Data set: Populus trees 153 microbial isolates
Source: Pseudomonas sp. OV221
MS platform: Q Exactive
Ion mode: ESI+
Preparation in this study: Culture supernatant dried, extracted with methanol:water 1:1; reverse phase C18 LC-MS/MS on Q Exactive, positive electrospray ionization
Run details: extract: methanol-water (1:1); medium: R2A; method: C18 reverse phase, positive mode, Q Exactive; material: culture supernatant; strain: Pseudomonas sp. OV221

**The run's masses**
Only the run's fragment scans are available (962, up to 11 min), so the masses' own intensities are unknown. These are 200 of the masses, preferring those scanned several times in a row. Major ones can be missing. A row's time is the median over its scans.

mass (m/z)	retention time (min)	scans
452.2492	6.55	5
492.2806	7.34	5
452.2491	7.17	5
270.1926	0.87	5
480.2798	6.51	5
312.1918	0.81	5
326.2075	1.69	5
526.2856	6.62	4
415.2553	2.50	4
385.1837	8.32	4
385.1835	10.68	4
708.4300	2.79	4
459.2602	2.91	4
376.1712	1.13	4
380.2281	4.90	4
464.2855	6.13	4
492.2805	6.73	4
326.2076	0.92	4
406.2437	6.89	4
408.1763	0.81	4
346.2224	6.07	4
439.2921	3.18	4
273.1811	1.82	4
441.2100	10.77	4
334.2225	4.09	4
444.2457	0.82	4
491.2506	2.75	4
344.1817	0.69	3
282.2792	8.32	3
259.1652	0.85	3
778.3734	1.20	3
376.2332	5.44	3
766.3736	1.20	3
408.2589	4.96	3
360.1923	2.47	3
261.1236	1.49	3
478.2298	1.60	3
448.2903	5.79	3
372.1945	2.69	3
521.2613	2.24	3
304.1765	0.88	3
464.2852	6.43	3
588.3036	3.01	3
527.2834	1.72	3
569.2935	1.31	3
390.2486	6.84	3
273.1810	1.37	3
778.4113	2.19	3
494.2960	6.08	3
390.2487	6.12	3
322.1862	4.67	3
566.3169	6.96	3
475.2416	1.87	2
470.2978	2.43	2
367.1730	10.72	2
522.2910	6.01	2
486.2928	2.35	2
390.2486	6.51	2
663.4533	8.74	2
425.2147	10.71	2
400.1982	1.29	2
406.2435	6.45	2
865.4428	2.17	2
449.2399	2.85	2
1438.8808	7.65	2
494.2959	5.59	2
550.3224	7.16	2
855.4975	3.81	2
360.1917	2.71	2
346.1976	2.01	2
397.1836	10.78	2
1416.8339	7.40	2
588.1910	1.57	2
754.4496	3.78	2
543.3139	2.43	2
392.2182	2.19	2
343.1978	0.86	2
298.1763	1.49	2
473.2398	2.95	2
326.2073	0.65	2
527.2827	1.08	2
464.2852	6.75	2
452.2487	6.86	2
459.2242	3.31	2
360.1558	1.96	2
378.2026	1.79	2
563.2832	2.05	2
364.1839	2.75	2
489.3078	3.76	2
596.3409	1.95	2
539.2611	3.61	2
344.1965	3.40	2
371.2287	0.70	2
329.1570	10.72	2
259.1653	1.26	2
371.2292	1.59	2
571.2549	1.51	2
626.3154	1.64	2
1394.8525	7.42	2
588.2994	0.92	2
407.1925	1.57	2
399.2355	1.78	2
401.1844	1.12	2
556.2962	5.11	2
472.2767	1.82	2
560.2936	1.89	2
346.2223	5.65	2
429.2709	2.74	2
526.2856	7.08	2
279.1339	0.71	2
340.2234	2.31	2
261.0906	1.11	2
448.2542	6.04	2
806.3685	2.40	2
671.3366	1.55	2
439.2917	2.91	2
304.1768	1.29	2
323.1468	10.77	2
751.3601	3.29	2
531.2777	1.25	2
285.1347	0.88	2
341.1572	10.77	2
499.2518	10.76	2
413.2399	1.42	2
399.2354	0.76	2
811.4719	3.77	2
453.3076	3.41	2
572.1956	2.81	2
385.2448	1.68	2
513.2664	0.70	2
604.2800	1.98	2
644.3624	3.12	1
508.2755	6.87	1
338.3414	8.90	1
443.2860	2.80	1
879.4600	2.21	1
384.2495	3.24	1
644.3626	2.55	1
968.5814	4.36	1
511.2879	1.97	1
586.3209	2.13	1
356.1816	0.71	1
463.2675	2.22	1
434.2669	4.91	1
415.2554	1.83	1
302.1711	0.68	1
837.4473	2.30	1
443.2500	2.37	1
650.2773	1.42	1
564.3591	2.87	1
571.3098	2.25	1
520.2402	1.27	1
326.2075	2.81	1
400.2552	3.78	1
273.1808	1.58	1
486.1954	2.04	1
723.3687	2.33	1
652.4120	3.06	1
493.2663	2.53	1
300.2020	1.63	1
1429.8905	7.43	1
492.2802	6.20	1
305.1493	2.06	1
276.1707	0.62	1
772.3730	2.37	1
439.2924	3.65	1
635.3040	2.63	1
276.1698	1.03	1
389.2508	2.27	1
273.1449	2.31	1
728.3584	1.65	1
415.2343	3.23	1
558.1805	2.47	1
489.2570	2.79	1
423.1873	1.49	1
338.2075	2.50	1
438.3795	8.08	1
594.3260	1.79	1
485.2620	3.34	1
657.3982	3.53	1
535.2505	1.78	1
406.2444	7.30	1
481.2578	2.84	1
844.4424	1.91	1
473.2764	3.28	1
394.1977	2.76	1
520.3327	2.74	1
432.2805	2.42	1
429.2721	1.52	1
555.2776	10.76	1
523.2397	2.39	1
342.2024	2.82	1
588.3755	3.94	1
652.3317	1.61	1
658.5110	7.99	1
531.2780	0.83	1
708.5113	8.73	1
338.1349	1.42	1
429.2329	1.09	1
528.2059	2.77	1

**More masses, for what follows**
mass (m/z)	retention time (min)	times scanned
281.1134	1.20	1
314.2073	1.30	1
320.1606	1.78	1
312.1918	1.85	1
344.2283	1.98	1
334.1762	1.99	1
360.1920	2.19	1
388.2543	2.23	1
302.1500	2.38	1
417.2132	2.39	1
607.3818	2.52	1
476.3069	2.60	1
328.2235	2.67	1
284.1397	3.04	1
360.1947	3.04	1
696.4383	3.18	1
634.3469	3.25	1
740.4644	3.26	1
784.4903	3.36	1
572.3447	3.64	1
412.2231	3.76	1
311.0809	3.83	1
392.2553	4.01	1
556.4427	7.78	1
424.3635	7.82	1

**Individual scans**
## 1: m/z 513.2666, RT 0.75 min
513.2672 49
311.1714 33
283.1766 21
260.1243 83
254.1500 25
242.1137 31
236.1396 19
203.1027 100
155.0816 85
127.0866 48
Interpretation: [M+H]+ of C22H36N6O8; probably CC(C)C(NC(=O)C1CCCN1C(=O)CN)C(=O)NCC(=O)N1CCCC1C(=O)NC(CO)C(=O)O or a near isomer.
Fragment ions:
m/z 513.2672 C22H37N6O8+ (precursor)
m/z 283.1766 C13H23N4O3+
m/z 260.1243 C10H18N3O5+
m/z 254.1500 C12H20N3O3+
m/z 242.1137 C10H16N3O4+
m/z 236.1396 C12H18N3O2+
m/z 203.1027 C8H15N2O4+
m/z 155.0816 C7H11N2O2+
m/z 127.0866 C6H11N2O+

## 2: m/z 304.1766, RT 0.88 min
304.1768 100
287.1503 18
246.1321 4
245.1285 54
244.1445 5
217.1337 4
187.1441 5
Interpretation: Tentatively N=C(N)NCCCC1NC(=O)C(Cc2ccccc2)NC1=O or a related isomer (C15H21N5O2, [M+H]+). Class: Carboxylic acids and derivatives.
Fragment ions:
m/z 304.1768 C15H22N5O2+ (precursor)
m/z 287.1503 C15H19N4O2+
m/z 245.1285 C14H17N2O2+
m/z 244.1445 C14H18N3O+
m/z 217.1337 C13H17N2O+
m/z 187.1441 C9H19N2O2+

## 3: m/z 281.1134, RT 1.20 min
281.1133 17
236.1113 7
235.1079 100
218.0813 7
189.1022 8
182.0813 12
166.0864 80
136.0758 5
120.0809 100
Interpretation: Tentative: Asp-Phe (C13H16N2O5, [M+H]+), c1(CC(N=C(O)C(N)CC(=O)O)C(=O)O)ccccc1, or a close isomer.
Fragment ions:
m/z 281.1133 C13H17N2O5+ (precursor)
m/z 235.1079 C12H15N2O3+
m/z 166.0864 C9H12NO2+
m/z 120.0809 C8H10N+

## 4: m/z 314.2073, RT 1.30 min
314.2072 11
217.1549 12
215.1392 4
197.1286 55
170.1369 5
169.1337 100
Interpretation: [M+H]+ of C15H27N3O4; probably Pro-Val-Val, CC(C)C(NC(=O)C(NC(=O)C1CCCN1)C(C)C)C(=O)O or a near isomer. Class: Polypeptides.
Fragment ions:
m/z 314.2072 C15H28N3O4+ (precursor)
m/z 217.1549 C10H21N2O3+
m/z 215.1392 C10H19N2O3+
m/z 197.1286 C10H17N2O2+
m/z 169.1337 C9H17N2O+

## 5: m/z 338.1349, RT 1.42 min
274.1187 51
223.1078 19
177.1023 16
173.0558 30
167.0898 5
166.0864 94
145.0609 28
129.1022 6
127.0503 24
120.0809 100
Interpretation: Tentatively Asp-Gly-Phe, NC(CC(=O)O)C(=O)NCC(=O)NC(Cc1ccccc1)C(=O)O or a related isomer (C15H19N3O6, [M+H]+).
Fragment ions:
m/z 274.1187 C14H16N3O3+
m/z 223.1078 C11H15N2O3+
m/z 177.1023 C10H13N2O+
m/z 173.0558 C6H9N2O4+
m/z 166.0864 C9H12NO2+
m/z 145.0609 C5H9N2O3+
m/z 129.1022 C6H13N2O+
m/z 127.0503 C5H7N2O2+
m/z 120.0809 C8H10N+

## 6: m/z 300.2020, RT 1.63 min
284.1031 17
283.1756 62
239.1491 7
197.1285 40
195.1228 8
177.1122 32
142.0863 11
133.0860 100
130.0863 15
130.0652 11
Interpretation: [M+NH4]+ of C12H26O7; probably Hexaethylene glycol, OCCOCCOCCOCCOCCOCCO or a near isomer.
Fragment ions:
m/z 283.1756 C12H27O7+
m/z 239.1491 C10H23O6+
m/z 195.1228 C8H19O5+
m/z 133.0860 C6H13O3+
Chance of each structure for C12H26O7 [M+NH4]+:
Hexaethylene glycol, OCCOCCOCCOCCOCCOCCO (0.47)
something else (0.53)

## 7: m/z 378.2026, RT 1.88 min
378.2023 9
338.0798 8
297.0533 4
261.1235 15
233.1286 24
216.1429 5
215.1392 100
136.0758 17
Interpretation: [M+H]+ of C19H27N3O5; probably Tyr-Pro-Val, CC(C)C(NC(=O)C1CCCN1C(=O)C(N)Cc1ccc(O)cc1)C(=O)O or a near isomer. Class: Carboxylic acids and derivatives.
Fragment ions:
m/z 378.2023 C19H28N3O5+ (precursor)
m/z 261.1235 C14H17N2O3+
m/z 233.1286 C13H17N2O2+
m/z 215.1392 C10H19N2O3+
m/z 136.0758 C8H10NO+

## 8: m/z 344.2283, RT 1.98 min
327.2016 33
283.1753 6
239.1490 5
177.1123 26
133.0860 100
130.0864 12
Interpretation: Likely heptaethylene glycol, OCCOCCOCCOCCOCCOCCOCCO (C14H30O8, [M+NH4]+). Class: Organooxygen compounds.
Fragment ions:
m/z 327.2016 C14H31O8+
m/z 283.1753 C12H27O7+ (*OCCOCCOCCOCCOCCOCCO)
m/z 239.1490 C10H23O6+ (*OCCOCCOCCOCCOCCO)
m/z 177.1123 C8H17O4+ (*CCOCCOCCOCCO)
m/z 133.0860 C6H13O3+ (*CCOCCOCCO)
Chance of each structure for C14H30O8 [M+NH4]+:
heptaethylene glycol, OCCOCCOCCOCCOCCOCCOCCO (0.80)
something else (0.20)

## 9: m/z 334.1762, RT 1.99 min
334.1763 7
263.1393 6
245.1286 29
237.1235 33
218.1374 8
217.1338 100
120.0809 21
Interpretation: Tentatively Pro-Phe-Ala, CC(NC(=O)C(Cc1ccccc1)NC(=O)C1CCCN1)C(=O)O or a related isomer (C17H23N3O4, [M+H]+). Class: Polypeptides.
Fragment ions:
m/z 334.1763 C17H24N3O4+ (precursor)
m/z 263.1393 C14H19N2O3+
m/z 245.1286 C14H17N2O2+
m/z 237.1235 C12H17N2O3+
m/z 217.1338 C13H17N2O+
m/z 120.0809 C8H10N+
Chance of each structure for C17H23N3O4 [M+H]+:
Pro-Phe-Ala, CC(NC(=O)C(Cc1ccccc1)NC(=O)C1CCCN1)C(=O)O (0.42)
something else (0.58)

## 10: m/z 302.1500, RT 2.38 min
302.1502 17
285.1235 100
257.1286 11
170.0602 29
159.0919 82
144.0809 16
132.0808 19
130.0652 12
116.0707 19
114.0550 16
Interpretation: Tentative: trp-pro (C16H19N3O3, [M+H]+), NC(Cc1c[nH]c2ccccc12)C(=O)N1CCCC1C(=O)O, or a close isomer.
Fragment ions:
m/z 302.1502 C16H20N3O3+ (precursor)
m/z 285.1235 C16H17N2O3+
m/z 257.1286 C15H17N2O2+
m/z 170.0602 C11H8NO+
m/z 159.0919 C10H11N2+
m/z 144.0809 C10H10N+
m/z 132.0808 C9H10N+

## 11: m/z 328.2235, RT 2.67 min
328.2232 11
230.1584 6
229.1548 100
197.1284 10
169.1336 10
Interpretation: Tentatively Diprotin B, CC(C)CC(NC(=O)C1CCCN1C(=O)C(N)C(C)C)C(=O)O or a related isomer (C16H29N3O4, [M+H]+).
Fragment ions:
m/z 328.2232 C16H30N3O4+ (precursor)
m/z 229.1548 C11H21N2O3+
m/z 197.1284 C10H17N2O2+
m/z 169.1336 C9H17N2O+
Chance of each structure for C16H29N3O4 [M+H]+:
Diprotin B, CC(C)CC(NC(=O)C1CCCN1C(=O)C(N)C(C)C)C(=O)O (0.39)
CCC(C)C(NC(=O)C1CCCN1C(=O)C(N)C(C)C)C(=O)O (0.31)
something else (0.30)

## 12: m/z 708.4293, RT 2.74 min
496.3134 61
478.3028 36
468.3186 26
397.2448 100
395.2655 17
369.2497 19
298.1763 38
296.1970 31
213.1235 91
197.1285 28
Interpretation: [M+H]+ of C34H57N7O9; probably CC(C)C(NC(=O)C(NC(=O)C1CCCN1C(=O)C(N)C(C)O)C(C)C)C(=O)NC(C(=O)N1CCCC1C(=O)N1CCCC1C(=O)O)C(C)C or a near isomer.
Fragment ions:
m/z 496.3134 C24H42N5O6+
m/z 298.1763 C14H24N3O4+
m/z 296.1970 C15H26N3O3+
m/z 213.1235 C10H17N2O3+
m/z 197.1285 C10H17N2O2+

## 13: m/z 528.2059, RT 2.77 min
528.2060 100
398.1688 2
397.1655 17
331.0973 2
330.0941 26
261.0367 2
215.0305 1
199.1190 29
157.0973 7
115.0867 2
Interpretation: Tentatively Pseudotetratide A, CSCCC(NC(=O)c1csc(C2CCCN2C(=O)C(CCCNC(=N)N)NC(C)=O)n1)C(=O)O or a related isomer (C21H33N7O5S2, [M+H]+).
Fragment ions:
m/z 528.2060 C21H34N7O5S2+ (precursor)
m/z 397.1655 C16H25N6O4S+
m/z 330.0941 C13H20N3O3S2+
m/z 199.1190 C8H15N4O2+
m/z 157.0973 C7H13N2O2+
m/z 115.0867 C5H11N2O+
Chance of each structure for C21H33N7O5S2 [M+H]+:
Pseudotetratide A, CSCCC(NC(=O)c1csc(C2CCCN2C(=O)C(CCCNC(=N)N)NC(C)=O)n1)C(=O)O (0.37)
something else (0.63)

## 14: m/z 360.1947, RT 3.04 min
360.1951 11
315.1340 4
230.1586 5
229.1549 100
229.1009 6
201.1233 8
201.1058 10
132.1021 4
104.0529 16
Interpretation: Tentatively Met-Pro-Ile, CCC(C)C(NC(=O)C1CCCN1C(=O)C(N)CCSC)C(=O)O or a related isomer (C16H29N3O4S, [M+H]+).
Fragment ions:
m/z 360.1951 C16H30N3O4S+ (precursor)
m/z 229.1549 C11H21N2O3+
m/z 229.1009 C10H17N2O2S+
m/z 201.1233 C9H17N2O3+
m/z 201.1058 C9H17N2OS+
m/z 132.1021 C6H14NO2+
m/z 104.0529 C4H10NS+

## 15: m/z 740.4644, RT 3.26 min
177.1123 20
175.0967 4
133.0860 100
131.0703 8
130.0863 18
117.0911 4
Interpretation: [M+NH4]+ of C32H66O17; probably HO-PEG16-OH, OCCOCCOCCOCCOCCOCCOCCOCCOCCOCCOCCOCCOCCOCCOCCOCCO or a near isomer. Class: Organooxygen compounds.
Fragment ions:
m/z 177.1123 C8H17O4+
m/z 175.0967 C8H15O4+
m/z 133.0860 C6H13O3+
m/z 131.0703 C6H11O3+
m/z 117.0911 C6H13O2+
Chance of each structure for C32H66O17 [M+NH4]+:
HO-PEG16-OH, OCCOCCOCCOCCOCCOCCOCCOCCOCCOCCOCCOCCOCCOCCOCCOCCO (0.48)
CCOC(O)COCCOCCOCCOCCOCCOCCOCCOCCOCCOCCOCCOCCOCCOCCO (0.03)
something else (0.49)

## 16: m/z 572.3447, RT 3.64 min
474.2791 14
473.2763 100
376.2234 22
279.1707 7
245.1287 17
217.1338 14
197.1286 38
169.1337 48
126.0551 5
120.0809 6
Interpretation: Tentatively CC(C)CC(NC(=O)C(Cc1ccccc1)NC(=O)C1CCCN1C(=O)C1CCCN1C(=O)C(N)C(C)C)C(=O)O or a related isomer (C30H45N5O6, [M+H]+). Class: Polypeptides.
Fragment ions:
m/z 473.2763 C25H37N4O5+
m/z 376.2234 C20H30N3O4+
m/z 279.1707 C15H23N2O3+
m/z 245.1287 C14H17N2O2+
m/z 217.1338 C13H17N2O+
m/z 197.1286 C10H17N2O2+
m/z 169.1337 C9H17N2O+
m/z 126.0551 C6H8NO2+
m/z 120.0809 C8H10N+

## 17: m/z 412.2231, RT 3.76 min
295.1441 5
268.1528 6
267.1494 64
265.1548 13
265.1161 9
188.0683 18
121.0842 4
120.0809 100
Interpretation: [M+H]+ of C23H29N3O4; probably Phe-Phe-Val, CC(C)C(NC(=O)C(Cc1ccccc1)NC(=O)C(N)Cc1ccccc1)C(=O)O or a near isomer. Class: Carboxylic acids and derivatives.
Fragment ions:
m/z 295.1441 C18H19N2O2+
m/z 267.1494 C17H19N2O+
m/z 265.1548 C14H21N2O3+
m/z 120.0809 C8H10N+

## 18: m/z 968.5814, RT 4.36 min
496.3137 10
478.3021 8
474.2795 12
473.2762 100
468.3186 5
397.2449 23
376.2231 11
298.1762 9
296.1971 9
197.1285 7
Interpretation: Tentatively CC(C)CC(NC(=O)C(Cc1ccccc1)NC(=O)C1CCCN1C(=O)C1CCCN1C(=O)C(NC(=O)C(NC(=O)C(NC(=O)C1CCCN1C(=O)C(N)C(C)O)C(C)C)C(C)C)C(C)C)C(=O)O or a related isomer (C49H77N9O11, [M+H]+). Class: Polypeptides.
Fragment ions:
m/z 376.2231 C20H30N3O4+
m/z 298.1762 C14H24N3O4+
m/z 296.1971 C15H26N3O3+
m/z 197.1285 C10H17N2O2+
Chance of each structure for C49H77N9O11 [M+H]+:
CC(C)CC(NC(=O)C(Cc1ccccc1)NC(=O)C1CCCN1C(=O)C1CCCN1C(=O)C(NC(=O)C(NC(=O)C(NC(=O)C1CCCN1C(=O)C(N)C(C)O)C(C)C)C(C)C)C(C)C)C(=O)O (0.38)
something else (0.62)

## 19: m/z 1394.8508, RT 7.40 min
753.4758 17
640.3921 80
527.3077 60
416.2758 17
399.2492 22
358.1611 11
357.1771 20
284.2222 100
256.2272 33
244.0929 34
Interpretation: Tentatively Gacamide A, CCCCCCCC(O)CC(=O)NC(CC(C)C)C(=O)NC(CC(=O)O)C(=O)NC(CCC(N)=O)C(=O)NC(C(=O)NC(CC(C)C)C(=O)NC(CCC(N)=O)C(=O)NC1COC(=O)C(C(C)CC)NC(=O)C(CO)NC(=O)C(CC(C)C)NC(=O)C(CC(C)C)NC1=O)C(C)CC or a related isomer (C66H115N13O19, [M+H]+). Class: Peptidomimetics.
Fragment ions:
m/z 358.1611 C15H24N3O7+
m/z 284.2222 C16H30NO3+
m/z 256.2272 C15H30NO2+
m/z 244.0929 C9H14N3O5+

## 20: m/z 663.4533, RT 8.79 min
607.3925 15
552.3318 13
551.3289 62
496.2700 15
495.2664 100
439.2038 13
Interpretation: C42H63O4P, seen as [M+H]+. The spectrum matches Tris(2,4-di-tert-butylphenyl)phosphate, CC(C)(C)c1ccc(OP(=O)(Oc2ccc(C(C)(C)C)cc2C(C)(C)C)Oc2ccc(C(C)(C)C)cc2C(C)(C)C)c(C(C)(C)C)c1 (MSI level 2). (Organic acids and derivatives / Organic phosphoric acids and derivatives).
Fragment ions:
m/z 607.3925 C38H56O4P+
m/z 551.3289 C34H48O4P+
m/z 495.2664 C30H40O4P+
m/z 439.2038 C26H32O4P+

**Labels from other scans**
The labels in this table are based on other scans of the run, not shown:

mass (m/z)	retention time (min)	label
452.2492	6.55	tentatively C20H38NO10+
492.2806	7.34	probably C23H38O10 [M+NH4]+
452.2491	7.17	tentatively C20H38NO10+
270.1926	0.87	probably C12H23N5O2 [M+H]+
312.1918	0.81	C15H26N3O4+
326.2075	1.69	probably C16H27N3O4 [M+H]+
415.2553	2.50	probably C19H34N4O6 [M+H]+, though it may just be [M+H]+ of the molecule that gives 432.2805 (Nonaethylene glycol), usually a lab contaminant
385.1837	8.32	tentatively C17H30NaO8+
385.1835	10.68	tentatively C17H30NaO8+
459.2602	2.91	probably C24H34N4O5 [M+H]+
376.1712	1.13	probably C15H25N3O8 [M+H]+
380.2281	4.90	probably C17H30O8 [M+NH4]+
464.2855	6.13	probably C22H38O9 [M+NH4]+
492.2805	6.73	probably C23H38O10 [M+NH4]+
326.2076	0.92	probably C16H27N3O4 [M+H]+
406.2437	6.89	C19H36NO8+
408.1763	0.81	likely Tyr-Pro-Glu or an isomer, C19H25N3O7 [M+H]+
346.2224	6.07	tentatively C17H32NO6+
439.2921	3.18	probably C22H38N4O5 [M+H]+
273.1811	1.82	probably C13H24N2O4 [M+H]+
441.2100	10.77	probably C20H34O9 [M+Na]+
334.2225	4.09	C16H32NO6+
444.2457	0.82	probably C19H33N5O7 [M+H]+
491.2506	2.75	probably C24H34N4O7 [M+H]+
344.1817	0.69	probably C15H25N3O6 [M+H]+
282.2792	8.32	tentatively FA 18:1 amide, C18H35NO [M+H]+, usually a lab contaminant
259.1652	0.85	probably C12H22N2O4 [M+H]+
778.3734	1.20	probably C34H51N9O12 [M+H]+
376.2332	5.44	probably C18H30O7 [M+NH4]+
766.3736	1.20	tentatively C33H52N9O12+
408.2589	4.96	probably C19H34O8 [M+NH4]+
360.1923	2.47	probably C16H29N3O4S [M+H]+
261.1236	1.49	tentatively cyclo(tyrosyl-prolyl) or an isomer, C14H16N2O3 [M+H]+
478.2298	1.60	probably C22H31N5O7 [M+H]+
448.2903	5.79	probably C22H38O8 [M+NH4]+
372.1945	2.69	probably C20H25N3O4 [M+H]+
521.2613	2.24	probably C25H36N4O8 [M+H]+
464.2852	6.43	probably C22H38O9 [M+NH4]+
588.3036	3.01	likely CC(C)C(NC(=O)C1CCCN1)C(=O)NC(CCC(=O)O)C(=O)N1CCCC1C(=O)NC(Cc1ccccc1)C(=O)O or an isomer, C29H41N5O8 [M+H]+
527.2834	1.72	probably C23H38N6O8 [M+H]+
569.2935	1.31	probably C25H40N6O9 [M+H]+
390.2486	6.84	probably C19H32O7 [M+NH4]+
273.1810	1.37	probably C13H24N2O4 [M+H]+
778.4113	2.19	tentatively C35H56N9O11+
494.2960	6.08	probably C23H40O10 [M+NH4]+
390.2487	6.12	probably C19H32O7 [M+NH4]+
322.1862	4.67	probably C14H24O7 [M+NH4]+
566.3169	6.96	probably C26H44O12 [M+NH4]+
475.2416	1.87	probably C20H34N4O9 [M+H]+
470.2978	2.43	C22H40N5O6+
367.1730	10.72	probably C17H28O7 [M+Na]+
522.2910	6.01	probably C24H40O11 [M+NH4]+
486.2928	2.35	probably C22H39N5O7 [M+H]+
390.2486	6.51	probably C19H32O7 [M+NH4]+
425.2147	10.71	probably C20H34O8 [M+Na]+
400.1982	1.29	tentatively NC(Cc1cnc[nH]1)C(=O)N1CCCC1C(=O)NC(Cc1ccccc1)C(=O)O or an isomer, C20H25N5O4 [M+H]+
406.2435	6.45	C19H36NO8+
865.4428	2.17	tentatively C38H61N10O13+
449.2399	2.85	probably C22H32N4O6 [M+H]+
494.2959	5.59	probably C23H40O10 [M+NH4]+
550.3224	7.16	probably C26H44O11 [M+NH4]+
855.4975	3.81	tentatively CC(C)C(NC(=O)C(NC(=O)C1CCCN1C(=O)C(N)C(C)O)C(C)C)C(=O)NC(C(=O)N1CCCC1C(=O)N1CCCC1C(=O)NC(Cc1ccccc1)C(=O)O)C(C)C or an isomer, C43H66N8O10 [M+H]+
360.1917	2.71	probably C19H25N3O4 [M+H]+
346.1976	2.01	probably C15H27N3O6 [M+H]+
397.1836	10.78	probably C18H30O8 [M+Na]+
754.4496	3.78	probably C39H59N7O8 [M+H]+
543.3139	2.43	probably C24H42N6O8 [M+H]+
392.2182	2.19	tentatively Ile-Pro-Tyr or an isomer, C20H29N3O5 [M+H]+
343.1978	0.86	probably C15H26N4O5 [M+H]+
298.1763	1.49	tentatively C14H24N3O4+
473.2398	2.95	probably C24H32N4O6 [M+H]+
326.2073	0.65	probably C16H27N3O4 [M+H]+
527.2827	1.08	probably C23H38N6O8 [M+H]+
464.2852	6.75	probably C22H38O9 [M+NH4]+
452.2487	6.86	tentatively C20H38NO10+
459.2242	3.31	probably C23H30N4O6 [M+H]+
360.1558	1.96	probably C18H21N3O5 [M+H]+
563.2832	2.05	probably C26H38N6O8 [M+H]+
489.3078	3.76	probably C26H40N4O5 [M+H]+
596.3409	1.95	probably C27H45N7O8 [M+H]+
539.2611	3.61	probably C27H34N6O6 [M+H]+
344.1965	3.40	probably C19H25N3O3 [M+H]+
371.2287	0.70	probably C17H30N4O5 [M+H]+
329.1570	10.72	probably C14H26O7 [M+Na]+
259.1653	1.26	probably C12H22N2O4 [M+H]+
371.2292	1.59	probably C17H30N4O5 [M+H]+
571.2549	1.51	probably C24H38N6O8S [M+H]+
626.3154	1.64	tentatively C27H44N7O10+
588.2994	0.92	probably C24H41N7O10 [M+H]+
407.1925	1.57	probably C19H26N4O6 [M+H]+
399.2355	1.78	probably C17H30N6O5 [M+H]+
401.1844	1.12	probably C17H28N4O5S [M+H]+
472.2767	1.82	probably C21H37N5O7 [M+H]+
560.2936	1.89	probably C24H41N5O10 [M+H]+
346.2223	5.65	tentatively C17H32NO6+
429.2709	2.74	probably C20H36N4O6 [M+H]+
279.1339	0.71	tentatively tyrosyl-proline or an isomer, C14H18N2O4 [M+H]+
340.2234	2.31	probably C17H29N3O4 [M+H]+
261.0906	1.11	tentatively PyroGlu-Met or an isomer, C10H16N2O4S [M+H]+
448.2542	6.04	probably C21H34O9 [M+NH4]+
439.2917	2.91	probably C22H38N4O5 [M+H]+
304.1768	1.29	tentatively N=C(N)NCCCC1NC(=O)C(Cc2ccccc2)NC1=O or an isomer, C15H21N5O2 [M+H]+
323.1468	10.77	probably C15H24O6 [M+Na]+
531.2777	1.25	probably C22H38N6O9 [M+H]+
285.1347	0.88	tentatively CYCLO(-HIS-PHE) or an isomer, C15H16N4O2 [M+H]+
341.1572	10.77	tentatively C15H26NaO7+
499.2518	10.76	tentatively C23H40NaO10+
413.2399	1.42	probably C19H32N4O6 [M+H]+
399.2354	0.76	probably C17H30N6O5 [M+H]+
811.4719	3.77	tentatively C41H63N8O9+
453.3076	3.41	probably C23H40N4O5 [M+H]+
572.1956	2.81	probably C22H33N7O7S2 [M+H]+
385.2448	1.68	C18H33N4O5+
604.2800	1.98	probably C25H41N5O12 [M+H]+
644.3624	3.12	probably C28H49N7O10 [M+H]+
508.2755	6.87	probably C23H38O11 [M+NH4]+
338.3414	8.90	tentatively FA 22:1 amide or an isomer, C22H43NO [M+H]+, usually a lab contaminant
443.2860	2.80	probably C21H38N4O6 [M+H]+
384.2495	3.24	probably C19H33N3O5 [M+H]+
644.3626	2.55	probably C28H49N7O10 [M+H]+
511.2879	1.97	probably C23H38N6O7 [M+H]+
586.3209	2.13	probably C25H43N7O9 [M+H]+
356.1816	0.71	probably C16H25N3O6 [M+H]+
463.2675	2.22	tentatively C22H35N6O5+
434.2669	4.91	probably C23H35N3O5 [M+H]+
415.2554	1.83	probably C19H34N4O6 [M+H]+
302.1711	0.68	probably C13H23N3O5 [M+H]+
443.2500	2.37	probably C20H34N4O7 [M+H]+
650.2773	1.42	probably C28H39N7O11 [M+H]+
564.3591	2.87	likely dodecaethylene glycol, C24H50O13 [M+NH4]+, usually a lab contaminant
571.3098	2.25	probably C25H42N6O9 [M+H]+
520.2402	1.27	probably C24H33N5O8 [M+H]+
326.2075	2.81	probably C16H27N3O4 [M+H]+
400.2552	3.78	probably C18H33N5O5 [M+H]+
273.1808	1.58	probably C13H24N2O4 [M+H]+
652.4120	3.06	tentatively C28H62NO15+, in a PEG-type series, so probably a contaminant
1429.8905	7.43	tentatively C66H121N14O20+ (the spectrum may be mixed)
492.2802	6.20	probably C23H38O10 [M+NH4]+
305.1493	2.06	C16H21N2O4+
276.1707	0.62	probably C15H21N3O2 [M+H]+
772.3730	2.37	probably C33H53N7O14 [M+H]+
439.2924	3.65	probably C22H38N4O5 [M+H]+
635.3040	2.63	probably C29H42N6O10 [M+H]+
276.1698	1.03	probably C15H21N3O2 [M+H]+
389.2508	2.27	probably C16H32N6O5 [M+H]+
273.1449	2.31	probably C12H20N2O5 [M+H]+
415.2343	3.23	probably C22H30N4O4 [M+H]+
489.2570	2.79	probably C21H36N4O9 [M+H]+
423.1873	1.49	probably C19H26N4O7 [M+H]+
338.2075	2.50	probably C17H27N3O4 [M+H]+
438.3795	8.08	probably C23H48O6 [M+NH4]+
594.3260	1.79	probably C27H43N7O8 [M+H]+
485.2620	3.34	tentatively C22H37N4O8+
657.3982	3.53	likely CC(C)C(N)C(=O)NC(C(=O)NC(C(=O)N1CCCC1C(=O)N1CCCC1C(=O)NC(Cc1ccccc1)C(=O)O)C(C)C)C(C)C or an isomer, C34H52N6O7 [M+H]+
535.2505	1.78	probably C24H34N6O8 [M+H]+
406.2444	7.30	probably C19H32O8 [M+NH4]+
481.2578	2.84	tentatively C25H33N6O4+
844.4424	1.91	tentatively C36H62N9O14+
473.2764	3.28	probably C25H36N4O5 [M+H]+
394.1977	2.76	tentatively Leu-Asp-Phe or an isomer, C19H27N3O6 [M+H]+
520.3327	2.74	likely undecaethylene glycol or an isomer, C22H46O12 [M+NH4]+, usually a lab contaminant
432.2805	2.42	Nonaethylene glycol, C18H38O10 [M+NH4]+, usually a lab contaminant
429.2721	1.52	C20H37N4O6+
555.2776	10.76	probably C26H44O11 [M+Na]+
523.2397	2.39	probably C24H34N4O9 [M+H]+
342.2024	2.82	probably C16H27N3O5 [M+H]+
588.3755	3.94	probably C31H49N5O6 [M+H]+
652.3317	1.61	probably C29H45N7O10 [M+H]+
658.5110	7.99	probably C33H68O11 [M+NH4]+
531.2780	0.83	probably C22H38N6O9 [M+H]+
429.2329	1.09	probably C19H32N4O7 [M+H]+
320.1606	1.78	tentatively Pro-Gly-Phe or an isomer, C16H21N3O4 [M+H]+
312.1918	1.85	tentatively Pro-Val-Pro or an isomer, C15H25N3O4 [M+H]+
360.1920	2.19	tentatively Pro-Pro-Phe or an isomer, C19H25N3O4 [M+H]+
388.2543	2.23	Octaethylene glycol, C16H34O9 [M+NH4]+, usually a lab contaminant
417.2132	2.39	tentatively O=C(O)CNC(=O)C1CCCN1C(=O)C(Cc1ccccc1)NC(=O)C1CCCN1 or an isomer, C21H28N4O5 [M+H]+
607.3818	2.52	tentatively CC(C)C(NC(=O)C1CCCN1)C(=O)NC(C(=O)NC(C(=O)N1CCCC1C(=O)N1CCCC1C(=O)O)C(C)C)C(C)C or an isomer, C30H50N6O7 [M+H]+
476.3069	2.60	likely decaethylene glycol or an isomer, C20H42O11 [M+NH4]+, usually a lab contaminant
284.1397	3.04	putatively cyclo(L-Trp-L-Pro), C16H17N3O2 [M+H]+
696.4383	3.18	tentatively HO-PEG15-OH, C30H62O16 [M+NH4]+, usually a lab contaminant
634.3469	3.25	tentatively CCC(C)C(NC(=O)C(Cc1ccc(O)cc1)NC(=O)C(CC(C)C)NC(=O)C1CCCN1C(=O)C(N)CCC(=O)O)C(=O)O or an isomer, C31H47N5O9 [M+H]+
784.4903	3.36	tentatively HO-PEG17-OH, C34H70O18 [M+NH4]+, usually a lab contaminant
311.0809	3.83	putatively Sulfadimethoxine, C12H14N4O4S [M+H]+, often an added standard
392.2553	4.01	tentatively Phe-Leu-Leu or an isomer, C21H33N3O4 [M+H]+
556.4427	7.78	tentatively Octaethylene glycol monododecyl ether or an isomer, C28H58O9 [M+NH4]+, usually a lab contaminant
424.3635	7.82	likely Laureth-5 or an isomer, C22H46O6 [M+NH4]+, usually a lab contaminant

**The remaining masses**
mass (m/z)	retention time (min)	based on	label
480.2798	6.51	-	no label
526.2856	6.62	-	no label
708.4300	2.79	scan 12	likely CC(C)C(NC(=O)C(NC(=O)C1CCCN1C(=O)C(N)C(C)O)C(C)C)C(=O)NC(C(=O)N1CCCC1C(=O)N1CCCC1C(=O)O)C(C)C or an isomer, C34H57N7O9 [M+H]+
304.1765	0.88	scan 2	tentatively N=C(N)NCCCC1NC(=O)C(Cc2ccccc2)NC1=O or an isomer, C15H21N5O2 [M+H]+
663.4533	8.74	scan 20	putatively Tris(2,4-di-tert-butylphenyl)phosphate, C42H63O4P [M+H]+, usually a lab contaminant
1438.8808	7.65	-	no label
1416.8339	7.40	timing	probably [M+Na]+ of the molecule that gives 1394.8525 (tentatively Gacamide A or an isomer)
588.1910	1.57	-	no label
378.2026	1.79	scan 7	likely Tyr-Pro-Val or an isomer, C19H27N3O5 [M+H]+
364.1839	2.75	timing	probably [M+Na]+ of the molecule that gives 342.2024 (C16H27N3O5)
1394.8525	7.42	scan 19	tentatively Gacamide A or an isomer, C66H115N13O19 [M+H]+
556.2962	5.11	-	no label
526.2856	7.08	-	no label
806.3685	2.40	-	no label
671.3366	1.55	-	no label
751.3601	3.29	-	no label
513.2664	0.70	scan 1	likely CC(C)C(NC(=O)C1CCCN1C(=O)CN)C(=O)NCC(=O)N1CCCC1C(=O)NC(CO)C(=O)O or an isomer, C22H36N6O8 [M+H]+
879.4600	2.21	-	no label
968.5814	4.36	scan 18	tentatively CC(C)CC(NC(=O)C(Cc1ccccc1)NC(=O)C1CCCN1C(=O)C1CCCN1C(=O)C(NC(=O)C(NC(=O)C(NC(=O)C1CCCN1C(=O)C(N)C(C)O)C(C)C)C(C)C)C(C)C)C(=O)O or an isomer, C49H77N9O11 [M+H]+
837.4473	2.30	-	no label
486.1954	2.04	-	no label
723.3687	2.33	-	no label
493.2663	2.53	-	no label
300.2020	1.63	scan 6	likely Hexaethylene glycol or an isomer, C12H26O7 [M+NH4]+, usually a lab contaminant
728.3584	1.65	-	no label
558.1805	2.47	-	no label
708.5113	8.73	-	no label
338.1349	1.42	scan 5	tentatively Asp-Gly-Phe or an isomer, C15H19N3O6 [M+H]+
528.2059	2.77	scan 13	tentatively Pseudotetratide A or an isomer, C21H33N7O5S2 [M+H]+
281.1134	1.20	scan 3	tentatively Asp-Phe or an isomer, C13H16N2O5 [M+H]+
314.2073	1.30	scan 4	likely Pro-Val-Val or an isomer, C15H27N3O4 [M+H]+
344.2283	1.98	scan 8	likely heptaethylene glycol, C14H30O8 [M+NH4]+, usually a lab contaminant
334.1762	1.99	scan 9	tentatively Pro-Phe-Ala or an isomer, C17H23N3O4 [M+H]+
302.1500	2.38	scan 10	tentatively trp-pro or an isomer, C16H19N3O3 [M+H]+
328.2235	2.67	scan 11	tentatively Diprotin B or an isomer, C16H29N3O4 [M+H]+
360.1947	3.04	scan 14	tentatively Met-Pro-Ile or an isomer, C16H29N3O4S [M+H]+
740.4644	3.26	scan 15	likely HO-PEG16-OH or an isomer, C32H66O17 [M+NH4]+, usually a lab contaminant
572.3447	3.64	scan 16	tentatively CC(C)CC(NC(=O)C(Cc1ccccc1)NC(=O)C1CCCN1C(=O)C1CCCN1C(=O)C(N)C(C)C)C(=O)O or an isomer, C30H45N5O6 [M+H]+
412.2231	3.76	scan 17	likely Phe-Phe-Val or an isomer, C23H29N3O4 [M+H]+

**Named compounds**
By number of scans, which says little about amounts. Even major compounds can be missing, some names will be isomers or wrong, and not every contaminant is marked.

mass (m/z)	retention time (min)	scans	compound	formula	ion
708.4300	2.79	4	likely CC(C)C(NC(=O)C(NC(=O)C1CCCN1C(=O)C(N)C(C)O)C(C)C)C(=O)NC(C(=O)N1CCCC1C(=O)N1CCCC1C(=O)O)C(C)C or an isomer	C34H57N7O9	[M+H]+
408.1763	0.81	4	likely Tyr-Pro-Glu or an isomer	C19H25N3O7	[M+H]+
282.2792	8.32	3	tentatively FA 18:1 amide, usually a lab contaminant	C18H35NO	[M+H]+
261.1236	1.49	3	tentatively cyclo(tyrosyl-prolyl) or an isomer	C14H16N2O3	[M+H]+
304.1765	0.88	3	tentatively N=C(N)NCCCC1NC(=O)C(Cc2ccccc2)NC1=O or an isomer	C15H21N5O2	[M+H]+
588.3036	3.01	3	likely CC(C)C(NC(=O)C1CCCN1)C(=O)NC(CCC(=O)O)C(=O)N1CCCC1C(=O)NC(Cc1ccccc1)C(=O)O or an isomer	C29H41N5O8	[M+H]+
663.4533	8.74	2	putatively Tris(2,4-di-tert-butylphenyl)phosphate, usually a lab contaminant	C42H63O4P	[M+H]+
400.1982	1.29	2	tentatively NC(Cc1cnc[nH]1)C(=O)N1CCCC1C(=O)NC(Cc1ccccc1)C(=O)O or an isomer	C20H25N5O4	[M+H]+
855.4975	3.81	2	tentatively CC(C)C(NC(=O)C(NC(=O)C1CCCN1C(=O)C(N)C(C)O)C(C)C)C(=O)NC(C(=O)N1CCCC1C(=O)N1CCCC1C(=O)NC(Cc1ccccc1)C(=O)O)C(C)C or an isomer	C43H66N8O10	[M+H]+
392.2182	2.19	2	tentatively Ile-Pro-Tyr or an isomer	C20H29N3O5	[M+H]+
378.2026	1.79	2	likely Tyr-Pro-Val or an isomer	C19H27N3O5	[M+H]+
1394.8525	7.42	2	tentatively Gacamide A or an isomer	C66H115N13O19	[M+H]+
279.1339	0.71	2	tentatively tyrosyl-proline or an isomer	C14H18N2O4	[M+H]+
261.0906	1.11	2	tentatively PyroGlu-Met or an isomer	C10H16N2O4S	[M+H]+
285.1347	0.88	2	tentatively CYCLO(-HIS-PHE) or an isomer	C15H16N4O2	[M+H]+
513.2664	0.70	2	likely CC(C)C(NC(=O)C1CCCN1C(=O)CN)C(=O)NCC(=O)N1CCCC1C(=O)NC(CO)C(=O)O or an isomer	C22H36N6O8	[M+H]+
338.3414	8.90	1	tentatively FA 22:1 amide or an isomer, usually a lab contaminant	C22H43NO	[M+H]+
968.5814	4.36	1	tentatively CC(C)CC(NC(=O)C(Cc1ccccc1)NC(=O)C1CCCN1C(=O)C1CCCN1C(=O)C(NC(=O)C(NC(=O)C(NC(=O)C1CCCN1C(=O)C(N)C(C)O)C(C)C)C(C)C)C(C)C)C(=O)O or an isomer	C49H77N9O11	[M+H]+
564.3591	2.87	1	likely dodecaethylene glycol, usually a lab contaminant	C24H50O13	[M+NH4]+
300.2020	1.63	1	likely Hexaethylene glycol or an isomer, usually a lab contaminant	C12H26O7	[M+NH4]+
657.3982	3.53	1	likely CC(C)C(N)C(=O)NC(C(=O)NC(C(=O)N1CCCC1C(=O)N1CCCC1C(=O)NC(Cc1ccccc1)C(=O)O)C(C)C)C(C)C or an isomer	C34H52N6O7	[M+H]+
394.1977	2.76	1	tentatively Leu-Asp-Phe or an isomer	C19H27N3O6	[M+H]+
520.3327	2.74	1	likely undecaethylene glycol or an isomer, usually a lab contaminant	C22H46O12	[M+NH4]+
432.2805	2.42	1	Nonaethylene glycol, usually a lab contaminant	C18H38O10	[M+NH4]+
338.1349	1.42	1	tentatively Asp-Gly-Phe or an isomer	C15H19N3O6	[M+H]+
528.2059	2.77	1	tentatively Pseudotetratide A or an isomer	C21H33N7O5S2	[M+H]+
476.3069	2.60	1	likely decaethylene glycol or an isomer, usually a lab contaminant	C20H42O11	[M+NH4]+
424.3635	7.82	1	likely Laureth-5 or an isomer, usually a lab contaminant	C22H46O6	[M+NH4]+
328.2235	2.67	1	tentatively Diprotin B or an isomer	C16H29N3O4	[M+H]+
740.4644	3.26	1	likely HO-PEG16-OH or an isomer, usually a lab contaminant	C32H66O17	[M+NH4]+
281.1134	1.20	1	tentatively Asp-Phe or an isomer	C13H16N2O5	[M+H]+
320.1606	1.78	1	tentatively Pro-Gly-Phe or an isomer	C16H21N3O4	[M+H]+
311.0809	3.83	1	putatively Sulfadimethoxine, often an added standard	C12H14N4O4S	[M+H]+
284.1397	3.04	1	putatively cyclo(L-Trp-L-Pro)	C16H17N3O2	[M+H]+
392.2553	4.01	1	tentatively Phe-Leu-Leu or an isomer	C21H33N3O4	[M+H]+
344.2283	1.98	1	likely heptaethylene glycol, usually a lab contaminant	C14H30O8	[M+NH4]+
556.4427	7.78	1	tentatively Octaethylene glycol monododecyl ether or an isomer, usually a lab contaminant	C28H58O9	[M+NH4]+
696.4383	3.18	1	tentatively HO-PEG15-OH, usually a lab contaminant	C30H62O16	[M+NH4]+
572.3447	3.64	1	tentatively CC(C)CC(NC(=O)C(Cc1ccccc1)NC(=O)C1CCCN1C(=O)C1CCCN1C(=O)C(N)C(C)C)C(=O)O or an isomer	C30H45N5O6	[M+H]+
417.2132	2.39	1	tentatively O=C(O)CNC(=O)C1CCCN1C(=O)C(Cc1ccccc1)NC(=O)C1CCCN1 or an isomer	C21H28N4O5	[M+H]+
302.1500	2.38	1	tentatively trp-pro or an isomer	C16H19N3O3	[M+H]+
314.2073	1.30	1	likely Pro-Val-Val or an isomer	C15H27N3O4	[M+H]+
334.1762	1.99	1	tentatively Pro-Phe-Ala or an isomer	C17H23N3O4	[M+H]+
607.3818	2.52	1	tentatively CC(C)C(NC(=O)C1CCCN1)C(=O)NC(C(=O)NC(C(=O)N1CCCC1C(=O)N1CCCC1C(=O)O)C(C)C)C(C)C or an isomer	C30H50N6O7	[M+H]+
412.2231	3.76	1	likely Phe-Phe-Val or an isomer	C23H29N3O4	[M+H]+
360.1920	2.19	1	tentatively Pro-Pro-Phe or an isomer	C19H25N3O4	[M+H]+
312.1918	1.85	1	tentatively Pro-Val-Pro or an isomer	C15H25N3O4	[M+H]+
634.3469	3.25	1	tentatively CCC(C)C(NC(=O)C(Cc1ccc(O)cc1)NC(=O)C(CC(C)C)NC(=O)C1CCCN1C(=O)C(N)CCC(=O)O)C(=O)O or an isomer	C31H47N5O9	[M+H]+
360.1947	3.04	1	tentatively Met-Pro-Ile or an isomer	C16H29N3O4S	[M+H]+
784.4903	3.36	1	tentatively HO-PEG17-OH, usually a lab contaminant	C34H70O18	[M+NH4]+
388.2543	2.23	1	Octaethylene glycol, usually a lab contaminant	C16H34O9	[M+NH4]+